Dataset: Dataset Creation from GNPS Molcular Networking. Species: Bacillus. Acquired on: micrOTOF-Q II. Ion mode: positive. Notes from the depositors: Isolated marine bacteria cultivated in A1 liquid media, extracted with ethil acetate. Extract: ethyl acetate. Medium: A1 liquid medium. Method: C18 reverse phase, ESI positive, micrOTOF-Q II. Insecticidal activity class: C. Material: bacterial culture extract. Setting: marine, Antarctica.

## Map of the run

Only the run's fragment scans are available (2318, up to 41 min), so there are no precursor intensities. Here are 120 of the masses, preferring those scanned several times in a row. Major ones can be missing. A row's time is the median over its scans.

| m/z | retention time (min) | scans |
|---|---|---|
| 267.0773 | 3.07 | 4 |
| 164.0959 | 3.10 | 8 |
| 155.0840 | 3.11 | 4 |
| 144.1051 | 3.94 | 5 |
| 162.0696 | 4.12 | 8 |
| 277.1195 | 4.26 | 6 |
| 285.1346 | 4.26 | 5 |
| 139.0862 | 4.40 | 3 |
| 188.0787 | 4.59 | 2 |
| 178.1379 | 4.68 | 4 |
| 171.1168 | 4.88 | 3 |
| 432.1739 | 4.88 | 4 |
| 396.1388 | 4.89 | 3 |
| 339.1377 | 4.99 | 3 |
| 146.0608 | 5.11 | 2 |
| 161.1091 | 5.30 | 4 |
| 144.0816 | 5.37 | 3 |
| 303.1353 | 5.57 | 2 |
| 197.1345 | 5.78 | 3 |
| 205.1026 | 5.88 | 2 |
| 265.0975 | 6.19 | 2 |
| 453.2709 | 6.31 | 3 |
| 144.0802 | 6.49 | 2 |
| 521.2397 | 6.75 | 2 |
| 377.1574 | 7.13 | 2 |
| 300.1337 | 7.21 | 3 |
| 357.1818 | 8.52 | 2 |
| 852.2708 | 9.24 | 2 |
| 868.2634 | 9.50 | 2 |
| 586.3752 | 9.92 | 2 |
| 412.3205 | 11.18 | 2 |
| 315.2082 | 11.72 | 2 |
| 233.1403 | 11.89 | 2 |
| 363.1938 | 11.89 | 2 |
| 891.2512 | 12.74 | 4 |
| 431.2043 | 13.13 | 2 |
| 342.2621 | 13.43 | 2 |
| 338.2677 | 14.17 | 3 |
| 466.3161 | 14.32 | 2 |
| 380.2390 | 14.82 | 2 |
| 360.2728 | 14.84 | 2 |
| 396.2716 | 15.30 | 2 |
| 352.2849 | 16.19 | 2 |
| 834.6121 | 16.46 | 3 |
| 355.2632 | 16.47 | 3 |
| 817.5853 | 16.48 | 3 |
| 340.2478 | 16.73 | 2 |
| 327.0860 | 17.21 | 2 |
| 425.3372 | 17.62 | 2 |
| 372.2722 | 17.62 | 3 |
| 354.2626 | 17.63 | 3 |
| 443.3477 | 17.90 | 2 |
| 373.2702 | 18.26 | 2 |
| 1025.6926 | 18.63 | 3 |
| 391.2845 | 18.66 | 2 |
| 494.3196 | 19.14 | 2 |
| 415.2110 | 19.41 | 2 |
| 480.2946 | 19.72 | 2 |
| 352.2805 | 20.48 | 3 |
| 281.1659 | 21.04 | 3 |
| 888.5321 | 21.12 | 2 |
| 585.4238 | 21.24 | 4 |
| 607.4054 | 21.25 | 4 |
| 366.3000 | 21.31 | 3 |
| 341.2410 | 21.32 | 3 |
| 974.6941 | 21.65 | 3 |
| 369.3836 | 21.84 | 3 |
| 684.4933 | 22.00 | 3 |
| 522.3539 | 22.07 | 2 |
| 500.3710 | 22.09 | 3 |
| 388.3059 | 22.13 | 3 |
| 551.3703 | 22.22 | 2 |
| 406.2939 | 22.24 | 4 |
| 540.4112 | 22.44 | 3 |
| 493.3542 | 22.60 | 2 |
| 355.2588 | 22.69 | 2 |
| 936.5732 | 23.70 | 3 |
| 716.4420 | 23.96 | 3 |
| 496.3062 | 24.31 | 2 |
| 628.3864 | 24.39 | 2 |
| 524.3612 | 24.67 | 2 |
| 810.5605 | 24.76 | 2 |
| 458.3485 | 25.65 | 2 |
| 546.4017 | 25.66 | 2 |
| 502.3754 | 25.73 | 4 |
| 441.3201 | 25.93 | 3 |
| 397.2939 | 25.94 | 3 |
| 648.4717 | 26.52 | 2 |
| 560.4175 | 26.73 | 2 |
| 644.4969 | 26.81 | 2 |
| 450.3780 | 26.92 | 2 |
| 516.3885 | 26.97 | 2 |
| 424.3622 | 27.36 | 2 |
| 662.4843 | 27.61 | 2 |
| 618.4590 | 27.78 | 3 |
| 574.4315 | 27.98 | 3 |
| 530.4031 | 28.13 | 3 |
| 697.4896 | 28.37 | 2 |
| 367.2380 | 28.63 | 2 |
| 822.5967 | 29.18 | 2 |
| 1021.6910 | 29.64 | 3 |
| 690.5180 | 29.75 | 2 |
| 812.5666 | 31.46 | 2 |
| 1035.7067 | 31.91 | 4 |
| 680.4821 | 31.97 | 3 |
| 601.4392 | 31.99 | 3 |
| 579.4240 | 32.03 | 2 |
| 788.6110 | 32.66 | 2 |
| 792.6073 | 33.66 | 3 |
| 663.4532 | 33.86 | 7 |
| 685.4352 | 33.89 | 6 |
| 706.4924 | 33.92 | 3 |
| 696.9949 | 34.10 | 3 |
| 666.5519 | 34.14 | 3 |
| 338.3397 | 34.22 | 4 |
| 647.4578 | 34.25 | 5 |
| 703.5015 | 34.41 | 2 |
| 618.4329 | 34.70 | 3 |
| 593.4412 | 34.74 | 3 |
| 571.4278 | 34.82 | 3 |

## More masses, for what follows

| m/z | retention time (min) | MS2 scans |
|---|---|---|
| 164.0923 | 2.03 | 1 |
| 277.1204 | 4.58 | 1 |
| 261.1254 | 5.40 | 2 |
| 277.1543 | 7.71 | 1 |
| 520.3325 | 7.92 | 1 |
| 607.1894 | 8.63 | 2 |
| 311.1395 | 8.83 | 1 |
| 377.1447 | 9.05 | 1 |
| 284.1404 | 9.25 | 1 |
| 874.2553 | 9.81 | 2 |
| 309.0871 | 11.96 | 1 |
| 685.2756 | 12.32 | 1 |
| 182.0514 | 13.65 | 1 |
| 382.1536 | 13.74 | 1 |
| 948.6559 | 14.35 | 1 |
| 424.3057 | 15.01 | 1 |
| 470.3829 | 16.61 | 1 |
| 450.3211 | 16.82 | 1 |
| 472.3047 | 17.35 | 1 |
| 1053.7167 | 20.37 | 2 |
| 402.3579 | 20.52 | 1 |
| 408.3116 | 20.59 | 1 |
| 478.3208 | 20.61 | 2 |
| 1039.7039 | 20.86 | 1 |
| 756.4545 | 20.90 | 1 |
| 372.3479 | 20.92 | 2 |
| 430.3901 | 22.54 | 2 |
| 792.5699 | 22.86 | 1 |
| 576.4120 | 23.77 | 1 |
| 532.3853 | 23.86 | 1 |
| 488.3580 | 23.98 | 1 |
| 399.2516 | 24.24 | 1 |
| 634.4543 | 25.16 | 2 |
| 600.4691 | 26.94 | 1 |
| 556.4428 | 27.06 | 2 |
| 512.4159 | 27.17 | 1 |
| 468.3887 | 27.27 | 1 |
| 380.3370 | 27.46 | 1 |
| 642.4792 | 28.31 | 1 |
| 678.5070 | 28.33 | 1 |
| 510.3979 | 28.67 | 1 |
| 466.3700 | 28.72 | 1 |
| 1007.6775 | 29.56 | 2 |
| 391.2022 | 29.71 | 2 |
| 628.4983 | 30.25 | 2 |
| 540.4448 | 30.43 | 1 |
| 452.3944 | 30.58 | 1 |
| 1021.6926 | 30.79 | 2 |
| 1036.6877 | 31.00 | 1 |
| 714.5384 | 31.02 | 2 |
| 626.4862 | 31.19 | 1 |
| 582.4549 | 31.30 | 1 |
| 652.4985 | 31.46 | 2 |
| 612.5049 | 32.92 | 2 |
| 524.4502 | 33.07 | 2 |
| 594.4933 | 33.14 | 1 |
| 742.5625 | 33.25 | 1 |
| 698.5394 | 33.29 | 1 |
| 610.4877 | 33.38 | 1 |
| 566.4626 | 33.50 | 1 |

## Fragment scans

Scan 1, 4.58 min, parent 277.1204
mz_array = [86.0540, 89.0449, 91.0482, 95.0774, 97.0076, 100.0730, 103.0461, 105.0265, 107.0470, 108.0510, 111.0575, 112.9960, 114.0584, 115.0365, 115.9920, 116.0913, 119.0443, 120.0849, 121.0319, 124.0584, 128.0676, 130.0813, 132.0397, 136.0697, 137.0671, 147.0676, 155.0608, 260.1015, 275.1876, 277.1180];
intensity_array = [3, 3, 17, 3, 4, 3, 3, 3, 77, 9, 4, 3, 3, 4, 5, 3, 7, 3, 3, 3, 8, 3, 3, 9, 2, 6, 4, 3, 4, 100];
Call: [M+H]+ of C14H16N2O4; a weak lead is cyclo(3-Hydroxy-Pro-Tyr), O=C1NC(Cc2ccc(O)cc2)C(=O)N2CC(O)CC12 or something close to it. This scan alone may not settle the call.
Peak formulas, by exact mass:
- 91.0482 C2H7N2O2+
- 107.0470 C7H7O+
- 119.0443 C3H7N2O3+
- 155.0608 C10H7N2+
- 277.1180 C14H17N2O4+ precursor
Possible structures for C14H16N2O4 [M+H]+ (probability):
- cyclo(3-Hydroxy-Pro-Tyr), O=C1NC(Cc2ccc(O)cc2)C(=O)N2CC(O)CC12 (0.39)
- other (0.61)

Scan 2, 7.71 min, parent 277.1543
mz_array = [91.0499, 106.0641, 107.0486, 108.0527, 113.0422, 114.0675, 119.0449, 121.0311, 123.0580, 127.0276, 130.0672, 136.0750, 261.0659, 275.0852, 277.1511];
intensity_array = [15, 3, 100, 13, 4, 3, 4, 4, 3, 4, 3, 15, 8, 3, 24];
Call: Likely Cyclo(Tyr-Leu), CC(C)CC1NC(=O)C(Cc2ccc(O)cc2)NC1=O or a close isomer (C15H20N2O3, [M+H]+).
Peak formulas, by exact mass:
- 91.0499 C2H7N2O2+
- 107.0486 C7H7O+
- 136.0750 C8H10NO+
- 277.1511 C15H21N2O3+ precursor
Possible structures for C15H20N2O3 [M+H]+ (probability):
- Cyclo(Tyr-Leu), CC(C)CC1NC(=O)C(Cc2ccc(O)cc2)NC1=O (0.27)
- CCC(C)C1NC(=O)C(Cc2ccc(O)cc2)NC1=O (0.14)
- other (0.59)

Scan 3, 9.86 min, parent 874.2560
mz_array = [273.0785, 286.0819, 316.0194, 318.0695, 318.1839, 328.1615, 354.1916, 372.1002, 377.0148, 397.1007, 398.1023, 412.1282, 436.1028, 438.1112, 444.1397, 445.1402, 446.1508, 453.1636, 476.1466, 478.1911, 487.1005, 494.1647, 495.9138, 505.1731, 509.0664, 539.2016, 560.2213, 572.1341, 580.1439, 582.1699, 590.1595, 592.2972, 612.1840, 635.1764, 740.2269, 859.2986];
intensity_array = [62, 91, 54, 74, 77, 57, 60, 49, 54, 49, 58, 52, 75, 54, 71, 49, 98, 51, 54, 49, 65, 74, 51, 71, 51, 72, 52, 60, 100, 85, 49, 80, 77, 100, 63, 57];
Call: [M+Na]+ of C38H41N7O16; a weak lead is Bacillibactin E, CC1OC(=O)C(NC(=O)CNC(=O)c2cccc(O)c2O)C(C)OC(=O)C(NC(=O)CNC(=O)c2cccc(O)c2O)C(C)OC(=O)C1NC(=O)CNC(=O)c1cccnc1 or something close to it. Another ion of the same compound would help confirm this.

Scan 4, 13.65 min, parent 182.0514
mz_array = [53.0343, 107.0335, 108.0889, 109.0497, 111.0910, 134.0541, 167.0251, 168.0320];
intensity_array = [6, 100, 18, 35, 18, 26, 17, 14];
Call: Tentatively 6-Methylthioguanine, CSc1nc(N)nc2[nH]cnc12 (C6H7N5S, [M+H]+).
Peak formulas, by exact mass:
- 107.0335 C4H3N4+ (loss of C2H5NS)
- 109.0497 C4H5N4+ (loss of C2H3NS)
- 168.0320 C5H6N5S+ (loss of CH2)

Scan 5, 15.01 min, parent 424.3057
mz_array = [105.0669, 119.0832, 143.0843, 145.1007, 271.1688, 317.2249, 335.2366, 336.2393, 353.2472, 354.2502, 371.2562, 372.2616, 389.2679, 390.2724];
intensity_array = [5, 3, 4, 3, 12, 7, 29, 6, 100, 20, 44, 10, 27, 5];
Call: Likely 7-Ketodeoxycholic acid, CC(CCC(=O)O)C1CCC2C3C(=O)CC4CC(O)CCC4(C)C3CC(O)C12C or a close isomer (C24H38O5, [M+NH4]+).
Peak formulas, by exact mass:
- 335.2366 C24H31O+
- 353.2472 C24H33O2+
- 371.2562 C24H35O3+ (loss of 2 H2O + NH3)
- 389.2679 C24H37O4+ (loss of H2O + NH3)
Possible structures for C24H38O5 [M+NH4]+ (probability):
- 7-Ketodeoxycholic acid, CC(CCC(=O)O)C1CCC2C3C(=O)CC4CC(O)CCC4(C)C3CC(O)C12C (0.47)
- other (0.53)

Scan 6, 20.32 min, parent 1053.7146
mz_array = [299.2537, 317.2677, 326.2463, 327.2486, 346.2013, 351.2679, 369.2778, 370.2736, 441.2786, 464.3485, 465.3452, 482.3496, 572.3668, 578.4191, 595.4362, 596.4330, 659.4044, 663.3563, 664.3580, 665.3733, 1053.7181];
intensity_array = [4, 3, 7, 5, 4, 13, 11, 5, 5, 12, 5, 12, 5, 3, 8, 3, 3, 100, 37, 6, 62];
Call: [M+NH4]+ of C53H93N7O13; a weak lead is Surfactin C, CC(C)CCCCCCCCCC1CC(O)=NC(CCC(=O)O)C(O)=NC(CC(C)C)C(O)=NC(CC(C)C)C(O)=NC(C(C)C)C(O)=NC(CC(=O)O)C(O)=NC(CC(C)C)C(O)=NC(CC(C)C)C(=O)O1 or something close to it.

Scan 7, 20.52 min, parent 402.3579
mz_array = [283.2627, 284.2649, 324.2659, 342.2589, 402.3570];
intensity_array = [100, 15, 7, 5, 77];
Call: [M]+ of C23H48NO4; a weak lead is 2-hexadecanoyloxyethyl-bis(2-hydroxyethyl)-methylazanium, CCCCCCCCCCCCCCCC(=O)OCC[N+](C)(CCO)CCO or something close to it. This scan alone may not settle the call.
Peak formulas, by exact mass:
- 283.2627 C18H35O2+
- 402.3570 C23H48NO4+ precursor

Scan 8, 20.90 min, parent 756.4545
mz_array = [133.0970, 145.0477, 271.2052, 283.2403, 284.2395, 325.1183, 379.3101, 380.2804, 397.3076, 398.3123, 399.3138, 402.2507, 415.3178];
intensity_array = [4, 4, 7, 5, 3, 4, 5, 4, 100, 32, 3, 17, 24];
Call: [M+NH4]+ of C39H62O13; a weak lead is Melongoside F, CC1CCC2(OC1)OC1CC3C4CC=C5CC(OC6OC(CO)C(O)C(O)C6OC6OC(CO)C(O)C(O)C6O)CCC5(C)C4CCC3(C)C1C2C or something close to it.
Peak formulas, by exact mass:
- 271.2052 C19H27O+
- 283.2403 C21H31+
- 397.3076 C27H41O2+
- 402.2507 C20H36NO7+
- 415.3178 C27H43O3+
Possible structures for C39H62O13 [M+NH4]+ (probability):
- Melongoside F, CC1CCC2(OC1)OC1CC3C4CC=C5CC(OC6OC(CO)C(O)C(O)C6OC6OC(CO)C(O)C(O)C6O)CCC5(C)C4CCC3(C)C1C2C (0.27)
- Funkioside C, CC1CCC2(OC1)OC1CC3C4CC=C5CC(OC6OC(CO)C(OC7OC(CO)C(O)C(O)C7O)C(O)C6O)CCC5(C)C4CCC3(C)C1C2C (0.25)
- CC1CCC2(OC1)OC1CC3C4CC=C5CC(OC6OC(CO)C(O)C(OC7OC(CO)C(O)C(O)C7O)C6O)CCC5(C)C4CCC3(C)C1C2C (0.18)
- other (0.30)

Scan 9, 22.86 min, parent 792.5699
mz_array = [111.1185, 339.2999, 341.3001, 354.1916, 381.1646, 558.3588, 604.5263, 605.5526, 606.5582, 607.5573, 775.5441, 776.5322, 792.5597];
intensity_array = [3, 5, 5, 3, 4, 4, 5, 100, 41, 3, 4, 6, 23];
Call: Tentatively the lipid PS 36:0 (C42H82NO10P, [M+H]+).
Peak formulas, by exact mass:
- 339.2999 C25H39+
- 341.3001 C21H41O3+
- 604.5263 C38H70NO4+
- 605.5526 C39H73O4+
- 775.5441 C42H80O10P+ (loss of NH3)
- 776.5322 C41H79NO10P+ (loss of CH4)

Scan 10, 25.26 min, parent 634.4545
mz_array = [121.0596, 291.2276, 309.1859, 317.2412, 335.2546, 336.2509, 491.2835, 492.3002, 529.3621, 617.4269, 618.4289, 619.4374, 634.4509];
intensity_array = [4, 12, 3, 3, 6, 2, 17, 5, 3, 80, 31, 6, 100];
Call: Tentatively Nonoxynol-9, CCCCCCCCCc1ccc(OCCOCCOCCOCCOCCOCCOCCOCCOCCO)cc1 (C33H60O10, [M+NH4]+).
Peak formulas, by exact mass:
- 291.2276 C19H31O2+
- 335.2546 C21H35O3+
- 491.2835 C24H43O10+
- 617.4269 C33H61O10+ (loss of NH3)
- 634.4509 C33H64NO10+ precursor
Possible structures for C33H60O10 [M+NH4]+ (probability):
- Nonoxynol-9, CCCCCCCCCc1ccc(OCCOCCOCCOCCOCCOCCOCCOCCOCCO)cc1 (0.52)
- CCC(C)CCC(CC)c1ccc(OCCOCCOCCOCCOCCOCCOCCOCCOCCO)cc1 (0.08)
- CCC(C)CC(C)(CC)c1ccc(OCCOCCOCCOCCOCCOCCOCCOCCOCCO)cc1 (0.07)
- CCCCCCC(C)(C)c1ccc(OCCOCCOCCOCCOCCOCCOCCOCCOCCO)cc1 (0.03)
- other (0.30)

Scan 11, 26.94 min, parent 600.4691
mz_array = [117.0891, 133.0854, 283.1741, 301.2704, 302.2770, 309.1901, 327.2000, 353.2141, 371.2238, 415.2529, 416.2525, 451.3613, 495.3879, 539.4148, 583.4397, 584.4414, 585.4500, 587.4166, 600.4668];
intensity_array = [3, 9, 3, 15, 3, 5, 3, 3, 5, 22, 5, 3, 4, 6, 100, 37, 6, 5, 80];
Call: Likely Polidocanol, CCCCCCCCCCCCOCCOCCOCCOCCOCCOCCOCCOCCOCCO or a close isomer (C30H62O10, [M+NH4]+).
Peak formulas, by exact mass:
- 133.0854 C6H13O3+
- 301.2704 C18H37O3+
- 309.1901 C14H29O7+
- 371.2238 C16H35O9+
- 415.2529 C18H39O10+
- 495.3879 C26H55O8+
- 539.4148 C28H59O9+ (loss of C2H7NO)
- 583.4397 C30H63O10+ (loss of NH3)
- 600.4668 C30H66NO10+ precursor

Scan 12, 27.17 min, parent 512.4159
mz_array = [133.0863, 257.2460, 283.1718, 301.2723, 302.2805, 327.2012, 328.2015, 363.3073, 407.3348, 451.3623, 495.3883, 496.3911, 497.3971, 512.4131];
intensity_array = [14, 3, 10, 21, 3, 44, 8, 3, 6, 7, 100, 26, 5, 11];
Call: [M+NH4]+ of C26H54O8; a weak lead is Dodecylheptaglycol, CCCCCCCCCCCCOCCOCCOCCOCCOCCOCCOCCO or something close to it.
Peak formulas, by exact mass:
- 133.0863 C6H13O3+
- 283.1718 C12H27O7+
- 327.2012 C14H31O8+
- 407.3348 C22H47O6+
- 451.3623 C24H51O7+ (loss of C2H7NO)
- 495.3883 C26H55O8+ (loss of NH3)
- 512.4131 C26H58NO8+ precursor

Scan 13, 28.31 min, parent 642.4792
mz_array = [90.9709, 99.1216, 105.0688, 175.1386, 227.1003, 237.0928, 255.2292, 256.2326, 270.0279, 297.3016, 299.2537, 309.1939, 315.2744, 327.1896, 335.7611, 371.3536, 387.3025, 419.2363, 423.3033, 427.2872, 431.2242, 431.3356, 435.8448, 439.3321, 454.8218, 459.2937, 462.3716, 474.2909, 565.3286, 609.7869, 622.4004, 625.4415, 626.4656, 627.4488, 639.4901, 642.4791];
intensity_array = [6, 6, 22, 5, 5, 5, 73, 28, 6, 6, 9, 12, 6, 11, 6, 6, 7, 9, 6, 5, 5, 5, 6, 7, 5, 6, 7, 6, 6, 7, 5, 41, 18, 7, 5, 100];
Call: [M+NH4]+ of C32H64O11; a weak lead is CCCCCCCCCCCCCC(=O)OCCOCCOCCOCCOCCOCCOCCOCCOCCO or something close to it. This scan alone may not settle the call.
Peak formulas, by exact mass:
- 105.0688 C8H9+
- 255.2292 C16H31O2+
- 299.2537 C18H35O3+
- 371.3536 C23H47O3+
- 427.2872 C20H43O9+
- 462.3716 C25H52NO6+
- 474.2909 C20H44NO11+
- 642.4791 C32H68NO11+ precursor

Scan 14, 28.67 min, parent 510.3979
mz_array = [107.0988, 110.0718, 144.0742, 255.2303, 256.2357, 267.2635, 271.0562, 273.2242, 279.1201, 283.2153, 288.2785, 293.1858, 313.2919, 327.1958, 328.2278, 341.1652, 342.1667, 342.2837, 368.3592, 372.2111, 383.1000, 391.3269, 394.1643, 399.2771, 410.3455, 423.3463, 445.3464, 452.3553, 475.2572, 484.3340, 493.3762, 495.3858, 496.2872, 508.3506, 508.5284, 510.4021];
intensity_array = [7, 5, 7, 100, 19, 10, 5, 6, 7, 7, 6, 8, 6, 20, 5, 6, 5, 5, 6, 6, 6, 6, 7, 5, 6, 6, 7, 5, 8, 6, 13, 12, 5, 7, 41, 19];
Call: [M+NH4]+ of C26H52O8; a weak lead is CCCCCCCCCCCCCC(=O)OCCOCCOCCOCCOCCOCCO or something close to it. This scan alone may not settle the call.
Peak formulas, by exact mass:
- 255.2303 C16H31O2+
- 445.3464 C25H49O6+
- 452.3553 C23H50NO7+ (loss of C3H6O)
- 493.3762 C26H53O8+ (loss of NH3)
- 510.4021 C26H56NO8+ precursor

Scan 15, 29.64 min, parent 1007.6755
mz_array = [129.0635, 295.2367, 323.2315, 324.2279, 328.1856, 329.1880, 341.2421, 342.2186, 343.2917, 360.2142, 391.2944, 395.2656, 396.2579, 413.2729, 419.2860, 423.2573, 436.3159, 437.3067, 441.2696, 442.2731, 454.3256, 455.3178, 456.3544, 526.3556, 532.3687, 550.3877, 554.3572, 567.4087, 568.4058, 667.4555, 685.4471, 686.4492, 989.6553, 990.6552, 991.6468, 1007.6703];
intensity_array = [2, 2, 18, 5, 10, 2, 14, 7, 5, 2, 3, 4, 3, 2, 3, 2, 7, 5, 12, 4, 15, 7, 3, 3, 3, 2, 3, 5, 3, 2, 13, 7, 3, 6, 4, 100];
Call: [M+H]+ of C51H90N8O12; a weak lead is CCC(C)C1NC(=O)C(CC(C)C)NC(=O)C(CC(=O)O)NC(=O)C(C(C)C)NC(=O)C(CC(C)C)NC(=O)C(CC(C)C)NC(=O)C(CCC(N)=O)NC(=O)CC(CCCCCCCC(C)C)OC1=O or something close to it.
Peak formulas, by exact mass:
- 989.6553 C51H89N8O11+ (loss of H2O)
- 990.6552 C51H88N7O12+ (loss of NH3)
- 991.6468 C50H87N8O12+ (loss of CH4)
- 1007.6703 C51H91N8O12+ precursor

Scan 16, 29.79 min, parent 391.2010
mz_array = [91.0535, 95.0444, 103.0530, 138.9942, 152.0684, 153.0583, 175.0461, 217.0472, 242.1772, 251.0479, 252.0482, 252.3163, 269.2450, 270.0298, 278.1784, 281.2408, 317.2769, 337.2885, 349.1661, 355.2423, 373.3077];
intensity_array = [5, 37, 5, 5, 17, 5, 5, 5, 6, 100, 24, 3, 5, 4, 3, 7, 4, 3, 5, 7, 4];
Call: Likely Isodecyl diphenyl phosphate, CC(C)CCCCCCCOP(=O)(Oc1ccccc1)Oc1ccccc1 or a close isomer (C22H31O4P, [M+H]+). Likely class: Organic phosphoric acids and derivatives.
Peak formulas, by exact mass:
- 91.0535 C7H7+
- 103.0530 C8H7+
- 251.0479 C12H12O4P+
Possible structures for C22H31O4P [M+H]+ (probability):
- Isodecyl diphenyl phosphate, CC(C)CCCCCCCOP(=O)(Oc1ccccc1)Oc1ccccc1 (0.43)
- decyl diphenyl phosphate, CCCCCCCCCCOP(=O)(Oc1ccccc1)Oc1ccccc1 (0.14)
- 3,7-dimethyloctyl diphenyl phosphate, CC(C)CCCC(C)CCOP(=O)(Oc1ccccc1)Oc1ccccc1 (0.03)
- other (0.40)

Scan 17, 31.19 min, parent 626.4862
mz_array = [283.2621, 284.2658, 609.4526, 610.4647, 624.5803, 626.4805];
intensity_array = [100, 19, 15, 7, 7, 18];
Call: Likely CCCCCCCCCCCCCCCC(=O)OCCOCCOCCOCCOCCOCCOCCOCCO or a close isomer (C32H64O10, [M+NH4]+).
Peak formulas, by exact mass:
- 283.2621 C18H35O2+
- 609.4526 C32H65O10+ (loss of NH3)
- 626.4805 C32H68NO10+ precursor

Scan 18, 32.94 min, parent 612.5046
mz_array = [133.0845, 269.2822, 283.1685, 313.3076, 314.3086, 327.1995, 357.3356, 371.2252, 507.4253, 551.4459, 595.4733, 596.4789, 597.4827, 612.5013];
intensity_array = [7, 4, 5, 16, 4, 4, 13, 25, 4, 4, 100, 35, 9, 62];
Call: [M+NH4]+ of C32H66O9; a weak lead is CCCCCCCCCCCCCCCCOCCOCCOCCOCCOCCOCCOCCOCCO or something close to it. Likely class: Organooxygen compounds.
Peak formulas, by exact mass:
- 313.3076 C20H41O2+
- 327.1995 C14H31O8+
- 371.2252 C16H35O9+
- 507.4253 C28H59O7+
- 551.4459 C30H63O8+ (loss of C2H7NO)
- 595.4733 C32H67O9+ (loss of NH3)
- 612.5013 C32H70NO9+ precursor

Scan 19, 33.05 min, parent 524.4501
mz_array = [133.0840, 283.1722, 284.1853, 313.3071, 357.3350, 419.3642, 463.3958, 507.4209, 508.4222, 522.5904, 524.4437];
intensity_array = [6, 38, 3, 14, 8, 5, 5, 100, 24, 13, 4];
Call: [M+NH4]+ of C28H58O7; a weak lead is CCCCCCCCCCCCCCCCOCCOCCOCCOCCOCCOCCO or something close to it. Likely class: Organooxygen compounds.
Peak formulas, by exact mass:
- 283.1722 C12H27O7+
- 463.3958 C26H55O6+ (loss of C2H7NO)
- 507.4209 C28H59O7+ (loss of NH3)
- 524.4437 C28H62NO7+ precursor

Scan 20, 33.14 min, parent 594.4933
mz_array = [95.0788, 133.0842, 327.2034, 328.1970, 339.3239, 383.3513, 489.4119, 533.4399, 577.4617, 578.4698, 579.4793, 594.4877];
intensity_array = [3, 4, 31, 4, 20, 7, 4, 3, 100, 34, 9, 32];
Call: [M+NH4]+ of C32H64O8; a weak lead is CCCCCCCCC=CCCCCCCCCOCCOCCOCCOCCOCCOCCOCCO or something close to it.
Peak formulas, by exact mass:
- 327.2034 C14H31O8+
- 328.1970 C13H30NO8+
- 577.4617 C32H65O8+ (loss of NH3)
- 594.4877 C32H68NO8+ precursor

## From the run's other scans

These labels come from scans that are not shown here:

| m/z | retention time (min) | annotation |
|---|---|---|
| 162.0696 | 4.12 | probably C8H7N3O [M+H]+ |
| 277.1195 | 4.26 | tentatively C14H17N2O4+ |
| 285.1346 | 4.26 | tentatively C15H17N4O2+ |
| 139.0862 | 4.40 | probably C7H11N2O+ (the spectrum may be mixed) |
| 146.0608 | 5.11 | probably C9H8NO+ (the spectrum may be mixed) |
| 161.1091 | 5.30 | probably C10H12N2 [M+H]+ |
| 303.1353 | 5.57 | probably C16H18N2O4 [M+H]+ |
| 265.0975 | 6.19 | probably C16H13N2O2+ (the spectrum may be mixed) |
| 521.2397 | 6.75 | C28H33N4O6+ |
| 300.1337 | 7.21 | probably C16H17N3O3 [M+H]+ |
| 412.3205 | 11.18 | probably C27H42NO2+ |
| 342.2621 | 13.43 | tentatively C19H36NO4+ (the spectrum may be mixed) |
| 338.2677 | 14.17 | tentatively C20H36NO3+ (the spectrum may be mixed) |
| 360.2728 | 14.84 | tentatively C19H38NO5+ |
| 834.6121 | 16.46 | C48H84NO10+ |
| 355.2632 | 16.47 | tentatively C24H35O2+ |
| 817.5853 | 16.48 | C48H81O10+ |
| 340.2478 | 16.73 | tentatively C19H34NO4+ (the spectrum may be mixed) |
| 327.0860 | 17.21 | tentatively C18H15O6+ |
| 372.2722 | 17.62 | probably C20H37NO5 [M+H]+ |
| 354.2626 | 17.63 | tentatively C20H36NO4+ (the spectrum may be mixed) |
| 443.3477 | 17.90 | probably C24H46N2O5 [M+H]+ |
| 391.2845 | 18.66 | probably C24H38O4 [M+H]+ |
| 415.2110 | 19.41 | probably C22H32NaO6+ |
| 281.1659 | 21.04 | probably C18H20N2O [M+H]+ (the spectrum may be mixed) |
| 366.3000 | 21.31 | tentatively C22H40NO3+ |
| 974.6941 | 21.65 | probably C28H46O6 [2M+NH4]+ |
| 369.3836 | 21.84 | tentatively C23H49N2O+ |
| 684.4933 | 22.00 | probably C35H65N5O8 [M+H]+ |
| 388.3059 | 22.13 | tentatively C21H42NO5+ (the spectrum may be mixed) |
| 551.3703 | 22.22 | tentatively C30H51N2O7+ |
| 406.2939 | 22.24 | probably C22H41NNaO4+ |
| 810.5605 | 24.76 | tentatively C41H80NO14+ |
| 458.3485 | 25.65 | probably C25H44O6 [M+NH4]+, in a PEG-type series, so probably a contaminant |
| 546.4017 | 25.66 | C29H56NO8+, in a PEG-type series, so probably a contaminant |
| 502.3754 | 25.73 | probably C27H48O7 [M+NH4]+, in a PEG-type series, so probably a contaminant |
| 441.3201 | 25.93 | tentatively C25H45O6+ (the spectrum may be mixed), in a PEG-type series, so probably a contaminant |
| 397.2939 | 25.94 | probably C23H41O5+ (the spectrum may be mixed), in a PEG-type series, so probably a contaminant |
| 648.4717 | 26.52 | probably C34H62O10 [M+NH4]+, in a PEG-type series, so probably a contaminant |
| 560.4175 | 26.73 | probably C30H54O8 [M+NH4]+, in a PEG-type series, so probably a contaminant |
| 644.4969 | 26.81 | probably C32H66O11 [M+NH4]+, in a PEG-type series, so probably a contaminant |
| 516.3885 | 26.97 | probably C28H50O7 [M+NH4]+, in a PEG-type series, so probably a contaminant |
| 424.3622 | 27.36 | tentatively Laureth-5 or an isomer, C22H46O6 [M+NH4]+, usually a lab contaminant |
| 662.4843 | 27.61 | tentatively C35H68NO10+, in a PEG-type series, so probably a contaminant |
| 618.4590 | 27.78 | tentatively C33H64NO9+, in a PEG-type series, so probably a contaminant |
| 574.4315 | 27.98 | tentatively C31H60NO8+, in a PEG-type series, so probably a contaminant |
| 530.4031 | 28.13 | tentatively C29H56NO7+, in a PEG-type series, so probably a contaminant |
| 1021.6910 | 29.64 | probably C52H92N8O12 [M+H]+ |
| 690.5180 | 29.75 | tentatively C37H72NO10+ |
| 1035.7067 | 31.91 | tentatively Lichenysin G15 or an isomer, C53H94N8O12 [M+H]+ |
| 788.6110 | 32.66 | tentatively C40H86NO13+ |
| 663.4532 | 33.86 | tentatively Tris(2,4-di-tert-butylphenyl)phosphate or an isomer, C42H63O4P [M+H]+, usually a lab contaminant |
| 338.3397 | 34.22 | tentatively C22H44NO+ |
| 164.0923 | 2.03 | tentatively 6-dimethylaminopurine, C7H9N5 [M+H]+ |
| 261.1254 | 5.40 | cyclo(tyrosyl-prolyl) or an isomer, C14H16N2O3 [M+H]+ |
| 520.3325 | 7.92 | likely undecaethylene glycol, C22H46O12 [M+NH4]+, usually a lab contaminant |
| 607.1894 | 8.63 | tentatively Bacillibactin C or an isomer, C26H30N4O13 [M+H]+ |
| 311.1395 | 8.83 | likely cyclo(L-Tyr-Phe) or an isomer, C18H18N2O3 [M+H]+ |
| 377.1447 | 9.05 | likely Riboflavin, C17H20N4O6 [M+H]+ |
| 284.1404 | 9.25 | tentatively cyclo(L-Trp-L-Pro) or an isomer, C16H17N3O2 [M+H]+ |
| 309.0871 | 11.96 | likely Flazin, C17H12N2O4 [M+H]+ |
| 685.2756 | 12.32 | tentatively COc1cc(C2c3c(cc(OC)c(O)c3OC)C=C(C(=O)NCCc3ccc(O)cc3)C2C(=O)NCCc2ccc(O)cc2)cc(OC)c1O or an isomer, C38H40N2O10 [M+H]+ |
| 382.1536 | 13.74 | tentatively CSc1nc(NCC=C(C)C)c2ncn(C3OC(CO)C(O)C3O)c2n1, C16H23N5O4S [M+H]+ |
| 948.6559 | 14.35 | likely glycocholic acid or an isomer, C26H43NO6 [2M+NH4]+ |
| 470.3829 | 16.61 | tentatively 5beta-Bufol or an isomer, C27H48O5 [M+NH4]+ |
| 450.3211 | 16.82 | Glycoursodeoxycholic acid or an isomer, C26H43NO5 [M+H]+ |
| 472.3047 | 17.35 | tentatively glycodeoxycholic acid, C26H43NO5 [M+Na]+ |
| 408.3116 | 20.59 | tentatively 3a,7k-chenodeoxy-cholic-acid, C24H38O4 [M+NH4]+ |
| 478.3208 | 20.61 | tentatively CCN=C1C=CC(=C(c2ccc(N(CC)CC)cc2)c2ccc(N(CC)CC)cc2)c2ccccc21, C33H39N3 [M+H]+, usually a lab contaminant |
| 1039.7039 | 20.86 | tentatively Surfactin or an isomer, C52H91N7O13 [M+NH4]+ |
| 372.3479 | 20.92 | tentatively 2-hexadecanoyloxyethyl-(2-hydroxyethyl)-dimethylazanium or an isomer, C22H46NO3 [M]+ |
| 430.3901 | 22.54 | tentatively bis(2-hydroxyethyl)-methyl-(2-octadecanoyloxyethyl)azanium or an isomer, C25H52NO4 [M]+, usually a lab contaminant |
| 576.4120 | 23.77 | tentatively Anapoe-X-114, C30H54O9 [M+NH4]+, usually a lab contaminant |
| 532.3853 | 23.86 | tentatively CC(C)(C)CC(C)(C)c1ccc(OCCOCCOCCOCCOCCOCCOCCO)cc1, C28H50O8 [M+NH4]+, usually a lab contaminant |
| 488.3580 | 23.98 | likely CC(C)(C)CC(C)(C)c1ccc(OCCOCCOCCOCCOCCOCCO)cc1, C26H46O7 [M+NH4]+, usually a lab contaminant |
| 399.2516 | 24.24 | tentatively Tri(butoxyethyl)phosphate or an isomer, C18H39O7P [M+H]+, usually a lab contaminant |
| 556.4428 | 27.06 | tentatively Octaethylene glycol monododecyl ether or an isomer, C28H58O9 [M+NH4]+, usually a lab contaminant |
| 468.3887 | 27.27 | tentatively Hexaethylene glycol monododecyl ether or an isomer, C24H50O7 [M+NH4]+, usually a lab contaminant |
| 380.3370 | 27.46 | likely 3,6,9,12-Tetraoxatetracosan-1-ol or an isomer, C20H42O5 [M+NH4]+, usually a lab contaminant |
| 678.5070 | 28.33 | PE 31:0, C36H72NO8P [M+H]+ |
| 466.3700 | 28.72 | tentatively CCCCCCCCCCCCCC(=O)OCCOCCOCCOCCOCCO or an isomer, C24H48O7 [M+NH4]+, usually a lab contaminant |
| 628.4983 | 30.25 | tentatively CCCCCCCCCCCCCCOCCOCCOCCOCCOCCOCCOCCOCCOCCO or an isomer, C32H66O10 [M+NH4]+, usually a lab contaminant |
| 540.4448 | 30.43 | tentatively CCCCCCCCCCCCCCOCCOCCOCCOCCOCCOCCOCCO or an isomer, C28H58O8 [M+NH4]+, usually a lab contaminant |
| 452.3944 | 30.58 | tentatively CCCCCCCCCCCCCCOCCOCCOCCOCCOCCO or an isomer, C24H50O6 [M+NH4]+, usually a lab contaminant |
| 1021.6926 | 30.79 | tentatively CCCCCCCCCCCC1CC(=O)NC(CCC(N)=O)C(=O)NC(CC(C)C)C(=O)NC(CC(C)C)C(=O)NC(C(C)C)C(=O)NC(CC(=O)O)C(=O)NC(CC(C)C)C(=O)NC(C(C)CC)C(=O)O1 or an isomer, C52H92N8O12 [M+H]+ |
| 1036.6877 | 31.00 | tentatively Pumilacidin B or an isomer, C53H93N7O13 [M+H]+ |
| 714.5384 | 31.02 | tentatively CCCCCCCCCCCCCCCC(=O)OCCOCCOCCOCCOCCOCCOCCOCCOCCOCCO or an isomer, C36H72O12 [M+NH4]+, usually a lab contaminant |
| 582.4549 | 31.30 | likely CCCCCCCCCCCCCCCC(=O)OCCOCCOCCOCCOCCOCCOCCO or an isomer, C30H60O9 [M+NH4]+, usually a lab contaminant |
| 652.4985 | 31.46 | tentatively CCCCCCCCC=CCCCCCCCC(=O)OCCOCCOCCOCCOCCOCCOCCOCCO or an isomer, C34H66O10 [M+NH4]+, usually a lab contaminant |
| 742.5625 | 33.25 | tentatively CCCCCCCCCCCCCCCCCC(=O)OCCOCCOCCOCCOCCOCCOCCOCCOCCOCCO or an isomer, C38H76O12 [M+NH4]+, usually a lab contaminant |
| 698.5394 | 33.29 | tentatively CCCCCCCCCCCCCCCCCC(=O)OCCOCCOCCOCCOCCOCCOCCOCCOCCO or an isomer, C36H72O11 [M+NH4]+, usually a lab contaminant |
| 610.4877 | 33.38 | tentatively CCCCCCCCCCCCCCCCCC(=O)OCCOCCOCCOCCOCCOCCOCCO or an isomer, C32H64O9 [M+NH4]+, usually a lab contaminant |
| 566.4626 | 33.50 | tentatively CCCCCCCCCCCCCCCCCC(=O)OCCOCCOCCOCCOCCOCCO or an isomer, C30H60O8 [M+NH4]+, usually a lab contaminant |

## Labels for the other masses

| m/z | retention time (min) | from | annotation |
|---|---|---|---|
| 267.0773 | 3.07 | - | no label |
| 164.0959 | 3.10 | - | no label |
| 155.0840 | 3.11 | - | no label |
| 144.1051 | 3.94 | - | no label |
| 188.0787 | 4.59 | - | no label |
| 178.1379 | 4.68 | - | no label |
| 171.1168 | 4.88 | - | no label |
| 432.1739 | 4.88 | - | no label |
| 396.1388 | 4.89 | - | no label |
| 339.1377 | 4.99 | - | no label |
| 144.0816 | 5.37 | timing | probably [M+H-NH3]+ of the molecule that gives 161.1091 (C10H12N2) |
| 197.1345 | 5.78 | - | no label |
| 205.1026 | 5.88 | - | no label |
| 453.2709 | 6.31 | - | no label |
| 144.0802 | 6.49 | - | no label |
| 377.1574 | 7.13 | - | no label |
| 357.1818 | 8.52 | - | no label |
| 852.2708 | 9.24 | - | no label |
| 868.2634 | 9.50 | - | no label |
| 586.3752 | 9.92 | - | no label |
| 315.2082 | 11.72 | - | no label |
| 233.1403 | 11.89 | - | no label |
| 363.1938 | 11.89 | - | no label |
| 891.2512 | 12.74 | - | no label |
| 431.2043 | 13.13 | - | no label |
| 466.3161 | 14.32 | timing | probably [M+H]+ of the molecule that gives 948.6559 (likely glycocholic acid or an isomer) |
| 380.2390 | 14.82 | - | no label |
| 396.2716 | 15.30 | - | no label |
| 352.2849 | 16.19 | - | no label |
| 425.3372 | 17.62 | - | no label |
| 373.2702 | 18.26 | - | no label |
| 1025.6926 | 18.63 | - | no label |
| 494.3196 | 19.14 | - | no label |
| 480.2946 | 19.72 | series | likely an ethoxylated polymer, one of a series 44.026 Da apart in neutral mass |
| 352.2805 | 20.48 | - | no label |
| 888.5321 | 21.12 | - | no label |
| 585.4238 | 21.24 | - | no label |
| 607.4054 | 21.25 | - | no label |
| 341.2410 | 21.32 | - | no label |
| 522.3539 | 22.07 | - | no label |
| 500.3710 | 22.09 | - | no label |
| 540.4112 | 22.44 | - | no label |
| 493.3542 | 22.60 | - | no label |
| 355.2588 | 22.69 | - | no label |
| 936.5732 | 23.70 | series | likely an ethoxylated polymer, one of a series 44.026 Da apart in neutral mass |
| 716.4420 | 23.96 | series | likely an ethoxylated polymer, one of a series 44.026 Da apart in neutral mass |
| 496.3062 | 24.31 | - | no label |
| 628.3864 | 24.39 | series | likely an ethoxylated polymer, one of a series 44.026 Da apart in neutral mass |
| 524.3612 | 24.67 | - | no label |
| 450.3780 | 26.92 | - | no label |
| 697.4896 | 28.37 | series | likely an ethoxylated polymer, one of a series 44.026 Da apart in neutral mass |
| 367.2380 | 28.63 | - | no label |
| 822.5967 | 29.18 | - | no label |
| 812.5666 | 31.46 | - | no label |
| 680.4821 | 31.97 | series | likely an ethoxylated polymer, one of a series 44.026 Da apart in neutral mass |
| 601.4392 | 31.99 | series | likely an ethoxylated polymer, one of a series 44.026 Da apart in neutral mass |
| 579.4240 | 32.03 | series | likely an ethoxylated polymer, one of a series 44.026 Da apart in neutral mass |
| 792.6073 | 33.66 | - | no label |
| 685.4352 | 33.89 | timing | probably [M+Na]+ of the molecule that gives 663.4532 (tentatively Tris(2,4-di-tert-butylphenyl)phosphate or an isomer), usually a lab contaminant |
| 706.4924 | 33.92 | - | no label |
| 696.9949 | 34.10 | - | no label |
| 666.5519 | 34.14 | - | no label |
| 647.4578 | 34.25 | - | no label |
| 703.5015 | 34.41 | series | likely an ethoxylated polymer, one of a series 44.026 Da apart in neutral mass |
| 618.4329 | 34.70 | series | likely an ethoxylated polymer, one of a series 44.026 Da apart in neutral mass |
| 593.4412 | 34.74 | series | likely an ethoxylated polymer, one of a series 44.026 Da apart in neutral mass |
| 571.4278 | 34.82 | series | likely an ethoxylated polymer, one of a series 44.026 Da apart in neutral mass |
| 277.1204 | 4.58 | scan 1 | tentatively cyclo(3-Hydroxy-Pro-Tyr) or an isomer, C14H16N2O4 [M+H]+ |
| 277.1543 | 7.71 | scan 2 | likely Cyclo(Tyr-Leu) or an isomer, C15H20N2O3 [M+H]+ |
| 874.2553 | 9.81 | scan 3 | tentatively Bacillibactin E or an isomer, C38H41N7O16 [M+Na]+ |
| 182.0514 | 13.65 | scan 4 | tentatively 6-Methylthioguanine, C6H7N5S [M+H]+ |
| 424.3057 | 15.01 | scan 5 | likely 7-Ketodeoxycholic acid or an isomer, C24H38O5 [M+NH4]+ |
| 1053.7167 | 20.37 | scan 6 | tentatively Surfactin C or an isomer, C53H93N7O13 [M+NH4]+ |
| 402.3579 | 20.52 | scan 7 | tentatively 2-hexadecanoyloxyethyl-bis(2-hydroxyethyl)-methylazanium or an isomer, C23H48NO4 [M]+, usually a lab contaminant |
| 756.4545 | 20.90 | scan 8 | tentatively Melongoside F or an isomer, C39H62O13 [M+NH4]+ |
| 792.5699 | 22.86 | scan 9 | tentatively PS 36:0, C42H82NO10P [M+H]+ |
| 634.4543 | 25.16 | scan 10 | tentatively Nonoxynol-9, C33H60O10 [M+NH4]+, usually a lab contaminant |
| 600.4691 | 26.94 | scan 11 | likely Polidocanol or an isomer, C30H62O10 [M+NH4]+, usually a lab contaminant |
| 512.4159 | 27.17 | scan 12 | tentatively Dodecylheptaglycol or an isomer, C26H54O8 [M+NH4]+, usually a lab contaminant |
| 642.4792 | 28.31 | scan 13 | tentatively CCCCCCCCCCCCCC(=O)OCCOCCOCCOCCOCCOCCOCCOCCOCCO or an isomer, C32H64O11 [M+NH4]+, usually a lab contaminant |
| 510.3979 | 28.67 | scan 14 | tentatively CCCCCCCCCCCCCC(=O)OCCOCCOCCOCCOCCOCCO or an isomer, C26H52O8 [M+NH4]+, usually a lab contaminant |
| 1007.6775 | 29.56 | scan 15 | tentatively CCC(C)C1NC(=O)C(CC(C)C)NC(=O)C(CC(=O)O)NC(=O)C(C(C)C)NC(=O)C(CC(C)C)NC(=O)C(CC(C)C)NC(=O)C(CCC(N)=O)NC(=O)CC(CCCCCCCC(C)C)OC1=O or an isomer, C51H90N8O12 [M+H]+ |
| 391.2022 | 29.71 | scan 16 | likely Isodecyl diphenyl phosphate or an isomer, C22H31O4P [M+H]+, usually a lab contaminant |
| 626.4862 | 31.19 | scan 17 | likely CCCCCCCCCCCCCCCC(=O)OCCOCCOCCOCCOCCOCCOCCOCCO or an isomer, C32H64O10 [M+NH4]+, usually a lab contaminant |
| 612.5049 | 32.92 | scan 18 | tentatively CCCCCCCCCCCCCCCCOCCOCCOCCOCCOCCOCCOCCOCCO or an isomer, C32H66O9 [M+NH4]+, usually a lab contaminant |
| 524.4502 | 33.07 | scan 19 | tentatively CCCCCCCCCCCCCCCCOCCOCCOCCOCCOCCOCCO or an isomer, C28H58O7 [M+NH4]+, usually a lab contaminant |
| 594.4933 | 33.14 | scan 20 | tentatively CCCCCCCCC=CCCCCCCCCOCCOCCOCCOCCOCCOCCOCCO or an isomer, C32H64O8 [M+NH4]+, usually a lab contaminant |

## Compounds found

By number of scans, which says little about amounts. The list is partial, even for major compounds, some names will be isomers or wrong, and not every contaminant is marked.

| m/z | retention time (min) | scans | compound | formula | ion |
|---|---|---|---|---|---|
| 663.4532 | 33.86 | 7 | tentatively Tris(2,4-di-tert-butylphenyl)phosphate or an isomer, usually a lab contaminant | C42H63O4P | [M+H]+ |
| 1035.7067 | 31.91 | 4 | tentatively Lichenysin G15 or an isomer | C53H94N8O12 | [M+H]+ |
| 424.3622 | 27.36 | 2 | tentatively Laureth-5 or an isomer, usually a lab contaminant | C22H46O6 | [M+NH4]+ |
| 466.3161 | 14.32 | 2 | likely glycocholic acid or an isomer | C26H43NO6 | probably [M+H]+ |
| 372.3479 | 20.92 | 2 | tentatively 2-hexadecanoyloxyethyl-(2-hydroxyethyl)-dimethylazanium or an isomer | C22H46NO3 | [M]+ |
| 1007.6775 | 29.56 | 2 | tentatively CCC(C)C1NC(=O)C(CC(C)C)NC(=O)C(CC(=O)O)NC(=O)C(C(C)C)NC(=O)C(CC(C)C)NC(=O)C(CC(C)C)NC(=O)C(CCC(N)=O)NC(=O)CC(CCCCCCCC(C)C)OC1=O or an isomer | C51H90N8O12 | [M+H]+ |
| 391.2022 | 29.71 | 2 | likely Isodecyl diphenyl phosphate or an isomer, usually a lab contaminant | C22H31O4P | [M+H]+ |
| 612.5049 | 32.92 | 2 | tentatively CCCCCCCCCCCCCCCCOCCOCCOCCOCCOCCOCCOCCOCCO or an isomer, usually a lab contaminant | C32H66O9 | [M+NH4]+ |
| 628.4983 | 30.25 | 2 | tentatively CCCCCCCCCCCCCCOCCOCCOCCOCCOCCOCCOCCOCCOCCO or an isomer, usually a lab contaminant | C32H66O10 | [M+NH4]+ |
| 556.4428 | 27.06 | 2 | tentatively Octaethylene glycol monododecyl ether or an isomer, usually a lab contaminant | C28H58O9 | [M+NH4]+ |
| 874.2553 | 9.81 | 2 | tentatively Bacillibactin E or an isomer | C38H41N7O16 | [M+Na]+ |
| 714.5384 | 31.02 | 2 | tentatively CCCCCCCCCCCCCCCC(=O)OCCOCCOCCOCCOCCOCCOCCOCCOCCOCCO or an isomer, usually a lab contaminant | C36H72O12 | [M+NH4]+ |
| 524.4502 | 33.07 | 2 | tentatively CCCCCCCCCCCCCCCCOCCOCCOCCOCCOCCOCCO or an isomer, usually a lab contaminant | C28H58O7 | [M+NH4]+ |
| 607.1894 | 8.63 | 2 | tentatively Bacillibactin C or an isomer | C26H30N4O13 | [M+H]+ |
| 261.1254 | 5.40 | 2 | cyclo(tyrosyl-prolyl) or an isomer | C14H16N2O3 | [M+H]+ |
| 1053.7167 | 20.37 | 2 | tentatively Surfactin C or an isomer | C53H93N7O13 | [M+NH4]+ |
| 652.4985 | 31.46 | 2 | tentatively CCCCCCCCC=CCCCCCCCC(=O)OCCOCCOCCOCCOCCOCCOCCOCCO or an isomer, usually a lab contaminant | C34H66O10 | [M+NH4]+ |
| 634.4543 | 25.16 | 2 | tentatively Nonoxynol-9, usually a lab contaminant | C33H60O10 | [M+NH4]+ |
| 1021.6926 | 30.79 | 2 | tentatively CCCCCCCCCCCC1CC(=O)NC(CCC(N)=O)C(=O)NC(CC(C)C)C(=O)NC(CC(C)C)C(=O)NC(C(C)C)C(=O)NC(CC(=O)O)C(=O)NC(CC(C)C)C(=O)NC(C(C)CC)C(=O)O1 or an isomer | C52H92N8O12 | [M+H]+ |
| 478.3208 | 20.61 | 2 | tentatively CCN=C1C=CC(=C(c2ccc(N(CC)CC)cc2)c2ccc(N(CC)CC)cc2)c2ccccc21, usually a lab contaminant | C33H39N3 | [M+H]+ |
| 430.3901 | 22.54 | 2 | tentatively bis(2-hydroxyethyl)-methyl-(2-octadecanoyloxyethyl)azanium or an isomer, usually a lab contaminant | C25H52NO4 | [M]+ |
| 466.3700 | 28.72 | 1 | tentatively CCCCCCCCCCCCCC(=O)OCCOCCOCCOCCOCCO or an isomer, usually a lab contaminant | C24H48O7 | [M+NH4]+ |
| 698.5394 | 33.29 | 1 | tentatively CCCCCCCCCCCCCCCCCC(=O)OCCOCCOCCOCCOCCOCCOCCOCCOCCO or an isomer, usually a lab contaminant | C36H72O11 | [M+NH4]+ |
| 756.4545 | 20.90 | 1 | tentatively Melongoside F or an isomer | C39H62O13 | [M+NH4]+ |
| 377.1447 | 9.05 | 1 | likely Riboflavin | C17H20N4O6 | [M+H]+ |
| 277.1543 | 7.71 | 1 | likely Cyclo(Tyr-Leu) or an isomer | C15H20N2O3 | [M+H]+ |
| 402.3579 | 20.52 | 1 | tentatively 2-hexadecanoyloxyethyl-bis(2-hydroxyethyl)-methylazanium or an isomer, usually a lab contaminant | C23H48NO4 | [M]+ |
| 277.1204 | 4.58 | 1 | tentatively cyclo(3-Hydroxy-Pro-Tyr) or an isomer | C14H16N2O4 | [M+H]+ |
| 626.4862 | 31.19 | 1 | likely CCCCCCCCCCCCCCCC(=O)OCCOCCOCCOCCOCCOCCOCCOCCO or an isomer, usually a lab contaminant | C32H64O10 | [M+NH4]+ |
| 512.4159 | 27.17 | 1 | tentatively Dodecylheptaglycol or an isomer, usually a lab contaminant | C26H54O8 | [M+NH4]+ |
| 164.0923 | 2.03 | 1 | tentatively 6-dimethylaminopurine | C7H9N5 | [M+H]+ |
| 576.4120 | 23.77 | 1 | tentatively Anapoe-X-114, usually a lab contaminant | C30H54O9 | [M+NH4]+ |
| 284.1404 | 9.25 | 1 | tentatively cyclo(L-Trp-L-Pro) or an isomer | C16H17N3O2 | [M+H]+ |
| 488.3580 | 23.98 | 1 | likely CC(C)(C)CC(C)(C)c1ccc(OCCOCCOCCOCCOCCOCCO)cc1, usually a lab contaminant | C26H46O7 | [M+NH4]+ |
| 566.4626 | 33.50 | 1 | tentatively CCCCCCCCCCCCCCCCCC(=O)OCCOCCOCCOCCOCCOCCO or an isomer, usually a lab contaminant | C30H60O8 | [M+NH4]+ |
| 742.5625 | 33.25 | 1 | tentatively CCCCCCCCCCCCCCCCCC(=O)OCCOCCOCCOCCOCCOCCOCCOCCOCCOCCO or an isomer, usually a lab contaminant | C38H76O12 | [M+NH4]+ |
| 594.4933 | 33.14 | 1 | tentatively CCCCCCCCC=CCCCCCCCCOCCOCCOCCOCCOCCOCCOCCO or an isomer, usually a lab contaminant | C32H64O8 | [M+NH4]+ |
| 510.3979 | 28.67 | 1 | tentatively CCCCCCCCCCCCCC(=O)OCCOCCOCCOCCOCCOCCO or an isomer, usually a lab contaminant | C26H52O8 | [M+NH4]+ |
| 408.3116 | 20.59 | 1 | tentatively 3a,7k-chenodeoxy-cholic-acid | C24H38O4 | [M+NH4]+ |
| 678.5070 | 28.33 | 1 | PE 31:0 | C36H72NO8P | [M+H]+ |
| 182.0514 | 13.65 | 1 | tentatively 6-Methylthioguanine | C6H7N5S | [M+H]+ |
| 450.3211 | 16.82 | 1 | Glycoursodeoxycholic acid or an isomer | C26H43NO5 | [M+H]+ |
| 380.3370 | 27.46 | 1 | likely 3,6,9,12-Tetraoxatetracosan-1-ol or an isomer, usually a lab contaminant | C20H42O5 | [M+NH4]+ |
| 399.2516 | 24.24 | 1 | tentatively Tri(butoxyethyl)phosphate or an isomer, usually a lab contaminant | C18H39O7P | [M+H]+ |
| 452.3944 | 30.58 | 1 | tentatively CCCCCCCCCCCCCCOCCOCCOCCOCCOCCO or an isomer, usually a lab contaminant | C24H50O6 | [M+NH4]+ |
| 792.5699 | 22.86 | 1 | tentatively PS 36:0 | C42H82NO10P | [M+H]+ |
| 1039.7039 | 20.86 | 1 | tentatively Surfactin or an isomer | C52H91N7O13 | [M+NH4]+ |
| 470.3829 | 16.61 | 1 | tentatively 5beta-Bufol or an isomer | C27H48O5 | [M+NH4]+ |
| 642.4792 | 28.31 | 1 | tentatively CCCCCCCCCCCCCC(=O)OCCOCCOCCOCCOCCOCCOCCOCCOCCO or an isomer, usually a lab contaminant | C32H64O11 | [M+NH4]+ |
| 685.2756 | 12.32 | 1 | tentatively COc1cc(C2c3c(cc(OC)c(O)c3OC)C=C(C(=O)NCCc3ccc(O)cc3)C2C(=O)NCCc2ccc(O)cc2)cc(OC)c1O or an isomer | C38H40N2O10 | [M+H]+ |
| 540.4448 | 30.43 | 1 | tentatively CCCCCCCCCCCCCCOCCOCCOCCOCCOCCOCCOCCO or an isomer, usually a lab contaminant | C28H58O8 | [M+NH4]+ |
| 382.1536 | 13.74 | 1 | tentatively CSc1nc(NCC=C(C)C)c2ncn(C3OC(CO)C(O)C3O)c2n1 | C16H23N5O4S | [M+H]+ |
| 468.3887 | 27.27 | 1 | tentatively Hexaethylene glycol monododecyl ether or an isomer, usually a lab contaminant | C24H50O7 | [M+NH4]+ |
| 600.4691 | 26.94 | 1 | likely Polidocanol or an isomer, usually a lab contaminant | C30H62O10 | [M+NH4]+ |
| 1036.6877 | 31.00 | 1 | tentatively Pumilacidin B or an isomer | C53H93N7O13 | [M+H]+ |
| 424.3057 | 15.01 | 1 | likely 7-Ketodeoxycholic acid or an isomer | C24H38O5 | [M+NH4]+ |
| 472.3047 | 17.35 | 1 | tentatively glycodeoxycholic acid | C26H43NO5 | [M+Na]+ |
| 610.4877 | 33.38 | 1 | tentatively CCCCCCCCCCCCCCCCCC(=O)OCCOCCOCCOCCOCCOCCOCCO or an isomer, usually a lab contaminant | C32H64O9 | [M+NH4]+ |
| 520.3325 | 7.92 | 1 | likely undecaethylene glycol, usually a lab contaminant | C22H46O12 | [M+NH4]+ |
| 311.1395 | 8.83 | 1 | likely cyclo(L-Tyr-Phe) or an isomer | C18H18N2O3 | [M+H]+ |
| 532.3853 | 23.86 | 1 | tentatively CC(C)(C)CC(C)(C)c1ccc(OCCOCCOCCOCCOCCOCCOCCO)cc1, usually a lab contaminant | C28H50O8 | [M+NH4]+ |
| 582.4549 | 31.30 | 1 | likely CCCCCCCCCCCCCCCC(=O)OCCOCCOCCOCCOCCOCCOCCO or an isomer, usually a lab contaminant | C30H60O9 | [M+NH4]+ |
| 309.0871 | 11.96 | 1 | likely Flazin | C17H12N2O4 | [M+H]+ |